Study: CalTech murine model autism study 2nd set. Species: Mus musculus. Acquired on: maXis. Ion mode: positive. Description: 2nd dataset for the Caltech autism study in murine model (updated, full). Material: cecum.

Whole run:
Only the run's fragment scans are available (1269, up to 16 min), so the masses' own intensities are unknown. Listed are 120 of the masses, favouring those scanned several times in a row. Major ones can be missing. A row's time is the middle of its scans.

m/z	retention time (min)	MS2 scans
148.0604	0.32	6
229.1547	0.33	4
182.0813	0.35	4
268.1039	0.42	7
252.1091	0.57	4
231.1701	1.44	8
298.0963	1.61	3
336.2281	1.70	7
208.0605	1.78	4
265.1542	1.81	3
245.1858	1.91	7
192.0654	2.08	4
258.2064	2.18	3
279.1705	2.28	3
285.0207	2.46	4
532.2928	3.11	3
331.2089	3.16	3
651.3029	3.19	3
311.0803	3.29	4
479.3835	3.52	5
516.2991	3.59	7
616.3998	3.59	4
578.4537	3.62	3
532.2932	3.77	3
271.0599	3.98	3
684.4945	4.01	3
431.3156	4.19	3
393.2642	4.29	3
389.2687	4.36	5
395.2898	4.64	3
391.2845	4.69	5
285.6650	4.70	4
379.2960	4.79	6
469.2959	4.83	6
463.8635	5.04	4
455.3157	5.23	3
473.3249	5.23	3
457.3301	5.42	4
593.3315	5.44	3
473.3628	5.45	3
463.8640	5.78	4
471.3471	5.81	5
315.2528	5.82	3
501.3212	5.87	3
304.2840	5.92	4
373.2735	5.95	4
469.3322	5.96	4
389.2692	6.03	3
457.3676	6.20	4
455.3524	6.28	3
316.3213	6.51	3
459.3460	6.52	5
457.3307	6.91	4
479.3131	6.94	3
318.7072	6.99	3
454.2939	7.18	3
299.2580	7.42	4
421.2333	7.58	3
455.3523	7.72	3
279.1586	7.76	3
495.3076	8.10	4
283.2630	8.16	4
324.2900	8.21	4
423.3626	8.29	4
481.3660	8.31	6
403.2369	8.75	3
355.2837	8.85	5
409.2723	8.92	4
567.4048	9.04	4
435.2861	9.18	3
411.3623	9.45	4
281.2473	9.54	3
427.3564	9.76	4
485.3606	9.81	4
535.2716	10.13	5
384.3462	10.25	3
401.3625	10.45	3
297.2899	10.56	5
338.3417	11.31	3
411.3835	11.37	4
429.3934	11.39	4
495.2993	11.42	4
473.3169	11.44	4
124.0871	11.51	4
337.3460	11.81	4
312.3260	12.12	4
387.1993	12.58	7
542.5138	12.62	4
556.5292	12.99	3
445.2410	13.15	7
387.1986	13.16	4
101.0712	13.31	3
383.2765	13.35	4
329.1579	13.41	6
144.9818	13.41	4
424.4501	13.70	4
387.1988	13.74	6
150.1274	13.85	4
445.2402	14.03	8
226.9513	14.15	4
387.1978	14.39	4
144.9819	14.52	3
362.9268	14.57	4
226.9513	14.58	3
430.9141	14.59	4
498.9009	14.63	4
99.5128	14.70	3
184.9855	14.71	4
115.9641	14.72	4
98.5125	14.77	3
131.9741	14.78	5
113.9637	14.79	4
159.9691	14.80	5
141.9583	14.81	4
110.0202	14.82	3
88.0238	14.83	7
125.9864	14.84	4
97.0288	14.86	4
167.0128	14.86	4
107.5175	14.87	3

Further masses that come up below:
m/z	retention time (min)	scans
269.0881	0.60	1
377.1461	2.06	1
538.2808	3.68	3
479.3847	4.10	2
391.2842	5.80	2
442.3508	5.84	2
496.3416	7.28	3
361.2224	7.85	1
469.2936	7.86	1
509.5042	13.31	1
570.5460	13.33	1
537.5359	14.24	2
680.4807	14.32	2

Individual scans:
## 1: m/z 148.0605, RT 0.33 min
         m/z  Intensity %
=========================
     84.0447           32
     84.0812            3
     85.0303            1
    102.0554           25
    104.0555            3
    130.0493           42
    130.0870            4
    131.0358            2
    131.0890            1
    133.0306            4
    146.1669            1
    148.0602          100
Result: Losses: H2O (water) to 130.0493, CH2O2 (formic acid (or H2O + CO)) to 102.0554. Level 2: glutamic acid | C5H9NO4 | [M+H]+ | NC(CCC(=O)O)C(=O)O

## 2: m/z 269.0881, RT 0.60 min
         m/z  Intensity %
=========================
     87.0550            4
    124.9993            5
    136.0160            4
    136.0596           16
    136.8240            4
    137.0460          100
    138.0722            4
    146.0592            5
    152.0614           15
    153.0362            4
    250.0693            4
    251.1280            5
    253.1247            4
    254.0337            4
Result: Precursor loses C5H8O4 to 137.0460. Fragments: 137.0460 C5H5N4O+, 124.9993 C4HN2O3+. [M+H]+ of C10H12N4O5; probably Inosine, O=c1nc[nH]c2c1ncn2C1OC(CO)C(O)C1O or a near isomer.
Chance of each structure for C10H12N4O5 [M+H]+: Inosine, O=c1nc[nH]c2c1ncn2C1OC(CO)C(O)C1O 33%; Allopurinol riboside, OCC1OC(n2ncc3c(O)ncnc32)C(O)C1O 11%; other 56%

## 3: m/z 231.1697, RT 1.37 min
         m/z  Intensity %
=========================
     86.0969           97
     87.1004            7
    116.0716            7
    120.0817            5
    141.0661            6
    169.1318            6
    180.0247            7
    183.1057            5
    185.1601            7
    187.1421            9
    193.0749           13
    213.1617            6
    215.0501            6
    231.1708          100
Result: Likely formula C11H22N2O3 ([M+H]+, ion C11H23N2O3+). A better scan would help confirm this.

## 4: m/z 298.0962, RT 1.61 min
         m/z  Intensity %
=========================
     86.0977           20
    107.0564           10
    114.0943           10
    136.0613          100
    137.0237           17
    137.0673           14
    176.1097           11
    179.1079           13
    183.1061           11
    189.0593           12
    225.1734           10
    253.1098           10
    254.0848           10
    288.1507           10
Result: [M+H]+ of C11H15N5O3S; best candidate, uncertain: 5'-methylthioadenosine, CSCC1OC(n2cnc3c(N)ncnc32)C(O)C1O. A better scan would help confirm this.
Chance of each structure for C11H15N5O3S [M+H]+: 5'-methylthioadenosine, CSCC1OC(n2cnc3c(N)ncnc32)C(O)C1O 60%; other 40%

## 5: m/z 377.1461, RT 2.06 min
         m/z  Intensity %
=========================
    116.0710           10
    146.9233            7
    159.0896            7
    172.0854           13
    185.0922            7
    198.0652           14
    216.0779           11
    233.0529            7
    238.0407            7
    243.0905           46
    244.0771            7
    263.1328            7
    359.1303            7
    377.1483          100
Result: Assigned product ions: 216.0779 C11H10N3O2+, 198.0652 C11H8N3O+, 185.0922 C8H13N2O3+, 116.0710 C5H10NO2+. [M+H]+ of C17H20N4O6; best candidate, uncertain: Riboflavin, Cc1cc2nc3c(=O)[nH]c(=O)nc-3n(CC(O)C(O)C(O)CO)c2cc1C. Class: Pteridines and derivatives.
Chance of each structure for C17H20N4O6 [M+H]+: Riboflavin, Cc1cc2nc3c(=O)[nH]c(=O)nc-3n(CC(O)C(O)C(O)CO)c2cc1C 59%; Cc1cc2nc3[nH]c(=O)n(CC(O)C(O)C(O)CO)c(=O)c3nc2cc1C 9%; Cc1cc2nc(-c3nnco3)c(=O)n(CC(O)C(O)C(O)CO)c2cc1C 9%; Cc1cccc2c1nc1c(=O)n(C)c(=O)nc-1n2CC(O)C(O)C(O)CO 5%; other 18%

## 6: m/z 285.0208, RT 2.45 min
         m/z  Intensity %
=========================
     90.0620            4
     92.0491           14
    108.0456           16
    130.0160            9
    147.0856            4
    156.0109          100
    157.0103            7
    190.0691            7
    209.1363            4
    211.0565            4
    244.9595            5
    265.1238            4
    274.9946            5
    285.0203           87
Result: Assigned product ions: 156.0109 C6H6NO2S+, 130.0160 C4H5ClN3+, 108.0456 C6H6NO+, 92.0491 C6H6N+. [M+H]+ of C10H9ClN4O2S; best candidate, uncertain: Sulfaclozine, Nc1ccc(S(=O)(=O)Nc2cncc(Cl)n2)cc1. Class: Benzene and substituted derivatives.
Chance of each structure for C10H9ClN4O2S [M+H]+: Sulfaclozine, Nc1ccc(S(=O)(=O)Nc2cncc(Cl)n2)cc1 57%; Sulfachloropyridazine, Nc1ccc(S(=O)(=O)Nc2ccc(Cl)nn2)cc1 34%; sulfachlorpyrazine, Nc1ccc(S(=O)(=O)Nc2cnc(Cl)cn2)cc1 4%; other 5%

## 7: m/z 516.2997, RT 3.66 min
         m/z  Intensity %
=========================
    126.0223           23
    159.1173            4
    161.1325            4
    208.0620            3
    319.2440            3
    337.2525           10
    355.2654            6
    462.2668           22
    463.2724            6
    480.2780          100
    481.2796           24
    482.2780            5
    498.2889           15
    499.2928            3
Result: Peaks explained: 480.2780 C26H42NO5S+, 126.0223 C2H8NO3S+. Neutral formula C26H45NO7S ([M+H]+); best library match taurohyocholic acid, SMILES CC(CCC(=O)NCCS(=O)(=O)O)C1CCC2C3C(O)C(O)C4CC(O)CCC4(C)C3CCC12C.

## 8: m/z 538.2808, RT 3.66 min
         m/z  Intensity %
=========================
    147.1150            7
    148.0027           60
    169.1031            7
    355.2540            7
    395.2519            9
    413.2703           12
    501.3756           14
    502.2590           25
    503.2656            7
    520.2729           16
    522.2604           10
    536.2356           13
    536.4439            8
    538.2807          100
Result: Precursor loses H2O to 520.2729, 2 H2O to 502.2590. Assigned ions: 520.2729 C26H43NNaO6S+, 169.1031 C8H18NaS+. [M+Na]+ of C26H45NO7S; a weak lead is Taurocholic acid, CC(CCC(=O)NCCS(=O)(=O)O)C1CCC2C3C(O)CC4CC(O)CCC4(C)C3CC(O)C12C or something close to it. Class: Steroids and steroid derivatives.

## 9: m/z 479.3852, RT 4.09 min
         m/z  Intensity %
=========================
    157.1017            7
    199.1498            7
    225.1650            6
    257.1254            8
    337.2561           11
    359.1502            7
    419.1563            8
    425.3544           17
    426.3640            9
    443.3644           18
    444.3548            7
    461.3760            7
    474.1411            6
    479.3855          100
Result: Precursor loses H2O to 461.3760, 2 H2O to 443.3644, 3 H2O to 425.3544. Assigned ions: 461.3760 C28H49N2O3+, 443.3644 C28H47N2O2+, 425.3544 C28H45N2O+, 199.1498 C15H19+. [M+H]+ of C28H50N2O4; a weak lead is Putrescine-CA, CC(CCC(=O)NCCCCN)C1CCC2C3C(O)CC4CC(O)CCC4(C)C3CC(O)C12C or something close to it.

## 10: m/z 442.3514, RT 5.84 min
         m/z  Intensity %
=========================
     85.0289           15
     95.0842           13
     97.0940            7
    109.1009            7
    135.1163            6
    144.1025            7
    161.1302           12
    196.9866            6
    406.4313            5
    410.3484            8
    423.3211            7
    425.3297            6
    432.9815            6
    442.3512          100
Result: Fragments: 144.1025 C7H14NO2+, 109.1009 C8H13+, 85.0289 C4H5O2+. Fragments are those of a acylcarnitine. Mass fits CAR 18:1;O, C25H47NO5, as [M+H]+.

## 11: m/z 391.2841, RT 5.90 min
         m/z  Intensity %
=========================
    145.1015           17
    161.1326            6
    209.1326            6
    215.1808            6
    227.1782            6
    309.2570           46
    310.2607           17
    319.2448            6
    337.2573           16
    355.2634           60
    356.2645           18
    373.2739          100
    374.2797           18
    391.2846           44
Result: Losses: H2O (water) to 373.2739, H4O2 (two waters) to 355.2634. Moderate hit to 12-Ketolithocholic acid, CC(CCC(=O)O)C1CCC2C3CCC4CC(O)CCC4(C)C3CC(=O)C12C; C24H38O4 as [M+H]+. The formula is firmer than the structure.

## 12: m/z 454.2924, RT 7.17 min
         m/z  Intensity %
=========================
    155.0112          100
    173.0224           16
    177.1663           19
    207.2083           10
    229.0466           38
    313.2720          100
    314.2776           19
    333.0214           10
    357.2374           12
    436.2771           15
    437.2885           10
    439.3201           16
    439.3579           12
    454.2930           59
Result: Fragments: 313.2720 C19H37O3+, 229.0466 C6H14O7P+, 155.0112 C3H8O5P+. lysophosphatidylethanolamine; LPE 16:0; C21H44NO7P; [M+H]+.

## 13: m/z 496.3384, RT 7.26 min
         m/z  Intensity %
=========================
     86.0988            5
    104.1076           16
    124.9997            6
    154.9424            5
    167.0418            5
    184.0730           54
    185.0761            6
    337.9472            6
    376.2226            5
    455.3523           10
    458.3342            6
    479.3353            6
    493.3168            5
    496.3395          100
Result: Fragments: 184.0730 C5H15NO4P+, 124.9997 C2H6O4P+, 104.1076 C5H14NO+. lysophosphatidylcholine; LPC 16:0; C24H50NO7P; [M+H]+. The spectrum gives chain length, not branching or attachment site.

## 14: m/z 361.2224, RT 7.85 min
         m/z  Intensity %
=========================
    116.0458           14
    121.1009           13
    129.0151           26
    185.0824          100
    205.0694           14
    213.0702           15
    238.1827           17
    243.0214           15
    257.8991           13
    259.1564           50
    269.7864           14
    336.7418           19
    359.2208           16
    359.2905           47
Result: Assigned product ions: 259.1564 C13H23O5+, 205.0694 C8H13O6+, 185.0824 C9H13O4+. [M+H]+ of C18H32O7; best candidate, uncertain: Tributyl citrate, CCCCOC(=O)CC(O)(CC(=O)OCCCC)C(=O)OCCCC. Some main peaks are unassigned, so the spectrum may be mixed.

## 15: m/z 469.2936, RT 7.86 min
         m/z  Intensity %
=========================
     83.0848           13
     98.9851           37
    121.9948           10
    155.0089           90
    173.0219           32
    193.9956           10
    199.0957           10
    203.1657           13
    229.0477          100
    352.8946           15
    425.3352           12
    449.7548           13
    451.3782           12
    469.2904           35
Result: Fragments: 229.0477 C6H14O7P+, 173.0219 C3H10O6P+, 98.9851 H4O4P+, 83.0848 C6H11+. A weak lead: LPG O-16:1, C22H45O8P, [M+H]+.

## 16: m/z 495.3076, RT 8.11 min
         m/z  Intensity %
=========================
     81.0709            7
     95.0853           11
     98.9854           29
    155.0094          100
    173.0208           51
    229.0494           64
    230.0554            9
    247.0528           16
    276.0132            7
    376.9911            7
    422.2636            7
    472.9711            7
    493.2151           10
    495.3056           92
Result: Fragments: 173.0208 C3H10O6P+, 155.0094 C3H8O5P+. Probably LPG O-18:2, C24H47O8P, as [M+H]+.

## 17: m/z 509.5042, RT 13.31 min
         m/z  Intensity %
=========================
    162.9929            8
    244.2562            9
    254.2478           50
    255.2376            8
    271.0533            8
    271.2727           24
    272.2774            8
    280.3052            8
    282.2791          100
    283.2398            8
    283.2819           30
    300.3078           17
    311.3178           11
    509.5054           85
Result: [M+H]+ of C32H64N2O2; a weak lead is N-[2-(tetradecanoylamino)ethyl]hexadecanamide, CCCCCCCCCCCCCCCC(=O)NCCNC(=O)CCCCCCCCCCCCC or something close to it. A better scan would help confirm this.

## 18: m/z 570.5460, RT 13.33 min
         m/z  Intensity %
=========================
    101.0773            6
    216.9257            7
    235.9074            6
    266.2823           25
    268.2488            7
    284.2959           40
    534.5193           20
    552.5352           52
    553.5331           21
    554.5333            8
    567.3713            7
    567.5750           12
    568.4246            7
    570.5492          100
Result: Precursor loses H2O to 552.5352. Assigned ions: 552.5352 C35H70NO3+, 284.2959 C18H38NO+. Probably Cer 35:0;O3, C35H71NO4, as [M+H]+.

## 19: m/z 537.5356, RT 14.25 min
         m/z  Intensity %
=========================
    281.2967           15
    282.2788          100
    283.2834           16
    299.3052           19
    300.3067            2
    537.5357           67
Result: Fragment formulas: 299.3052 C18H39N2O+, 282.2788 C18H36NO+, 281.2967 C18H37N2+. [M+H]+ of C34H68N2O2; a weak lead is N-[2-(hexadecanoylamino)ethyl]hexadecanamide, CCCCCCCCCCCCCCCC(=O)NCCNC(=O)CCCCCCCCCCCCCCC or something close to it.
Chance of each structure for C34H68N2O2 [M+H]+: N-[2-(hexadecanoylamino)ethyl]hexadecanamide, CCCCCCCCCCCCCCCC(=O)NCCNC(=O)CCCCCCCCCCCCCCC 40%; other 60%

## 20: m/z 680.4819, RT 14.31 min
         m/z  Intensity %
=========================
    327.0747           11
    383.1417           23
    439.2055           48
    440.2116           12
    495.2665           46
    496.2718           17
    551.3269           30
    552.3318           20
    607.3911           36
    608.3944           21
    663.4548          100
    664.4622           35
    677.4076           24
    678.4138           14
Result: Precursor loses NH3 to 663.4548. Assigned ions: 663.4548 C42H64O4P+, 607.3911 C38H56O4P+, 551.3269 C34H48O4P+, 495.2665 C30H40O4P+, 439.2055 C26H32O4P+, 383.1417 C22H24O4P+. [M+NH4]+ of C42H63O4P; probably Tris(2,4-di-tert-butylphenyl)phosphate, CC(C)(C)c1ccc(OP(=O)(Oc2ccc(C(C)(C)C)cc2C(C)(C)C)Oc2ccc(C(C)(C)C)cc2C(C)(C)C)c(C(C)(C)C)c1 or a near isomer.
Chance of each structure for C42H63O4P [M+NH4]+: Tris(2,4-di-tert-butylphenyl)phosphate, CC(C)(C)c1ccc(OP(=O)(Oc2ccc(C(C)(C)C)cc2C(C)(C)C)Oc2ccc(C(C)(C)C)cc2C(C)(C)C)c(C(C)(C)C)c1 38%; other 62%

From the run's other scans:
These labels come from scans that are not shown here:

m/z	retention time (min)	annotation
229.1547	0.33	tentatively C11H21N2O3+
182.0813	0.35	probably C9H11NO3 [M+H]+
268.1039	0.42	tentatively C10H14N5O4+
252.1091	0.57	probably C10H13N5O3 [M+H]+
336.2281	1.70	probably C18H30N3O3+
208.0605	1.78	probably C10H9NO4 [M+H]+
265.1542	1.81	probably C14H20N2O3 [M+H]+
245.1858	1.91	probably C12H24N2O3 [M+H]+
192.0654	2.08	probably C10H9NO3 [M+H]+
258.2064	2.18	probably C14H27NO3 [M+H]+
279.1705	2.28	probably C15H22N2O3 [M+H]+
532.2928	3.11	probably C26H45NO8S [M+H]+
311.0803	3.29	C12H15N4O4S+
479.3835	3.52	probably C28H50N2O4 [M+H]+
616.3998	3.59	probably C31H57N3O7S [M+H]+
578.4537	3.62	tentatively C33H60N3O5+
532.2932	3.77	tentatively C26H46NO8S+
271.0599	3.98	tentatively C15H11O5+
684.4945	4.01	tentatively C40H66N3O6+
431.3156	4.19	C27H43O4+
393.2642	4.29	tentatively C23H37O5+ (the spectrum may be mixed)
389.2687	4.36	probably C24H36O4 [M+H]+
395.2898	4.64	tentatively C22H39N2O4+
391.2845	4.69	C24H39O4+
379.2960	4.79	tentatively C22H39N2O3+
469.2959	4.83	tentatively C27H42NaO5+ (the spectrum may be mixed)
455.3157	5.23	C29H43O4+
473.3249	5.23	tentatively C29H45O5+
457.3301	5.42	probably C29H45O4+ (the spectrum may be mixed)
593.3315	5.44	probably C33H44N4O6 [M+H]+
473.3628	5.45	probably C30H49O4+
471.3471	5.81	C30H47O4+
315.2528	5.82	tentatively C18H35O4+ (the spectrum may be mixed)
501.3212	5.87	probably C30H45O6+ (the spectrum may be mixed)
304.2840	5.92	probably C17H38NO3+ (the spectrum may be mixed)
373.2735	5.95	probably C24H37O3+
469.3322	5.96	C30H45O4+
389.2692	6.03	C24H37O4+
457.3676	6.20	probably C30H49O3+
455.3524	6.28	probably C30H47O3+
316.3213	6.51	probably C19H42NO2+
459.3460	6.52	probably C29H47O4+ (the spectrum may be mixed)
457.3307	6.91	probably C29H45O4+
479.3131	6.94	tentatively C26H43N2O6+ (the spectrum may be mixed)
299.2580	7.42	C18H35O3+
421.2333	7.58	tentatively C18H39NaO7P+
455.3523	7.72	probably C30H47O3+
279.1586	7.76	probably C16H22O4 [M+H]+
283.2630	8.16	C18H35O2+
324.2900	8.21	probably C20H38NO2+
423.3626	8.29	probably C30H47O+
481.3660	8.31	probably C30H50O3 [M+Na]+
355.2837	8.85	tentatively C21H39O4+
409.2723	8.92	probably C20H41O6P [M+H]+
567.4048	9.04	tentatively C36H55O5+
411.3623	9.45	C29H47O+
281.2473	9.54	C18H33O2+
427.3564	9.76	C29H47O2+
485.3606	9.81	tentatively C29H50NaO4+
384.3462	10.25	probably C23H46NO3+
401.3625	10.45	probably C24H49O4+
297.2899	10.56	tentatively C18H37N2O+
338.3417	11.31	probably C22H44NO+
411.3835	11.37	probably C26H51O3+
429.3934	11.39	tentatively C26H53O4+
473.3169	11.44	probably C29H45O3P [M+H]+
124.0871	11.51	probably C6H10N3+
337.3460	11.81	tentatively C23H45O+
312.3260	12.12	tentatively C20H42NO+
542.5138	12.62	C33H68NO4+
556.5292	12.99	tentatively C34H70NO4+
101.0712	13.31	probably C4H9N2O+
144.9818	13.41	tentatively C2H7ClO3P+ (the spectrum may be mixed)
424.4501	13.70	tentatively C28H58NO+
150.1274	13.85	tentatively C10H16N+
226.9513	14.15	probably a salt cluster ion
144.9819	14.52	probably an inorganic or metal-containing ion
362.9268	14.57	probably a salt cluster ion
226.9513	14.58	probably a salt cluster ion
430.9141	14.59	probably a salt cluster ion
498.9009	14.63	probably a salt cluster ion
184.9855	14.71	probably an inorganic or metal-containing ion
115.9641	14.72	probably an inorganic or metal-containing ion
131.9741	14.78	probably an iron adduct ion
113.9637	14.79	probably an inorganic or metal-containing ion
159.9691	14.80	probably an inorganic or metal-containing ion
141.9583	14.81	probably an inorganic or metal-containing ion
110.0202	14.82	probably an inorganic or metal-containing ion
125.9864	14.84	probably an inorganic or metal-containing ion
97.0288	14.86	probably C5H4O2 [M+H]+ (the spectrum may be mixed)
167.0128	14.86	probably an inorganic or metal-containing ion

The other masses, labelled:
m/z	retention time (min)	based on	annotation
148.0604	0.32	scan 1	putatively glutamic acid, C5H9NO4 [M+H]+
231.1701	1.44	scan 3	probably C11H22N2O3 [M+H]+
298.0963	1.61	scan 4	tentatively 5'-methylthioadenosine, C11H15N5O3S [M+H]+
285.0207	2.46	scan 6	tentatively Sulfaclozine, C10H9ClN4O2S [M+H]+, often an added standard
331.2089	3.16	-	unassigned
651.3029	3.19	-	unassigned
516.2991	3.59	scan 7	putatively taurohyocholic acid, C26H45NO7S [M+H]+
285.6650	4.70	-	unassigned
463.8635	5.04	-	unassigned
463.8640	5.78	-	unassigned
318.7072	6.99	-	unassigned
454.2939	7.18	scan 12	LPE 16:0, C21H44NO7P [M+H]+
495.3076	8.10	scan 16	likely LPG O-18:2, C24H47O8P [M+H]+
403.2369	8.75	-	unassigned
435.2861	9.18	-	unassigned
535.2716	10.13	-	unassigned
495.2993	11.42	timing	probably [M+Na]+ of the molecule that gives 473.3169 (C29H45O3P)
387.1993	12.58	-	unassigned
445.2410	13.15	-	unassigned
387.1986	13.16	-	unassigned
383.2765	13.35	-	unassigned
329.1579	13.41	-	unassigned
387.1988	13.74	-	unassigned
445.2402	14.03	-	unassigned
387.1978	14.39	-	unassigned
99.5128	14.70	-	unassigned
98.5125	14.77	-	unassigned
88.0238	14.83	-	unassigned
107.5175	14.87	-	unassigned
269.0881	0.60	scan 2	likely Inosine or an isomer, C10H12N4O5 [M+H]+
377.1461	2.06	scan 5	tentatively Riboflavin, C17H20N4O6 [M+H]+
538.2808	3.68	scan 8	tentatively Taurocholic acid or an isomer, C26H45NO7S [M+Na]+
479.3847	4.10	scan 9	tentatively Putrescine-CA or an isomer, C28H50N2O4 [M+H]+
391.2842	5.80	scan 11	tentatively 12-Ketolithocholic acid or an isomer, C24H38O4 [M+H]+
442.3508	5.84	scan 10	CAR 18:1;O, C25H47NO5 [M+H]+
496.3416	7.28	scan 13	LPC 16:0, C24H50NO7P [M+H]+
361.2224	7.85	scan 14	tentatively Tributyl citrate, C18H32O7 [M+H]+ (the spectrum may be mixed), usually a lab contaminant
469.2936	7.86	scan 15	tentatively LPG O-16:1, C22H45O8P [M+H]+
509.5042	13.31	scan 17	tentatively N-[2-(tetradecanoylamino)ethyl]hexadecanamide or an isomer, C32H64N2O2 [M+H]+, usually a lab contaminant
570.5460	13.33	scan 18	likely Cer 35:0;O3, C35H71NO4 [M+H]+
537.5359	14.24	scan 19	tentatively N-[2-(hexadecanoylamino)ethyl]hexadecanamide or an isomer, C34H68N2O2 [M+H]+, usually a lab contaminant
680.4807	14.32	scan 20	likely Tris(2,4-di-tert-butylphenyl)phosphate or an isomer, C42H63O4P [M+NH4]+, usually a lab contaminant

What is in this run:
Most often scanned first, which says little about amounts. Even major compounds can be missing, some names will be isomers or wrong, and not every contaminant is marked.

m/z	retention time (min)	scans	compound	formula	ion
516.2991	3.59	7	putatively taurohyocholic acid	C26H45NO7S	[M+H]+
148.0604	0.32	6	putatively glutamic acid	C5H9NO4	[M+H]+
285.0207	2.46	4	tentatively Sulfaclozine, often an added standard	C10H9ClN4O2S	[M+H]+
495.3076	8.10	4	likely LPG O-18:2	C24H47O8P	[M+H]+
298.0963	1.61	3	tentatively 5'-methylthioadenosine	C11H15N5O3S	[M+H]+
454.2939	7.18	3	LPE 16:0	C21H44NO7P	[M+H]+
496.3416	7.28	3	LPC 16:0	C24H50NO7P	[M+H]+
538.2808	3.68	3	tentatively Taurocholic acid or an isomer	C26H45NO7S	[M+Na]+
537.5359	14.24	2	tentatively N-[2-(hexadecanoylamino)ethyl]hexadecanamide or an isomer, usually a lab contaminant	C34H68N2O2	[M+H]+
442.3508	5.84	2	CAR 18:1;O	C25H47NO5	[M+H]+
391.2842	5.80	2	tentatively 12-Ketolithocholic acid or an isomer	C24H38O4	[M+H]+
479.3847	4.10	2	tentatively Putrescine-CA or an isomer	C28H50N2O4	[M+H]+
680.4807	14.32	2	likely Tris(2,4-di-tert-butylphenyl)phosphate or an isomer, usually a lab contaminant	C42H63O4P	[M+NH4]+
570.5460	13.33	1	likely Cer 35:0;O3	C35H71NO4	[M+H]+
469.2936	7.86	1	tentatively LPG O-16:1	C22H45O8P	[M+H]+
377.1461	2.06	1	tentatively Riboflavin	C17H20N4O6	[M+H]+
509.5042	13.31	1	tentatively N-[2-(tetradecanoylamino)ethyl]hexadecanamide or an isomer, usually a lab contaminant	C32H64N2O2	[M+H]+
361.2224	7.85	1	tentatively Tributyl citrate (the spectrum may be mixed), usually a lab contaminant	C18H32O7	[M+H]+
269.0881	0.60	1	likely Inosine or an isomer	C10H12N4O5	[M+H]+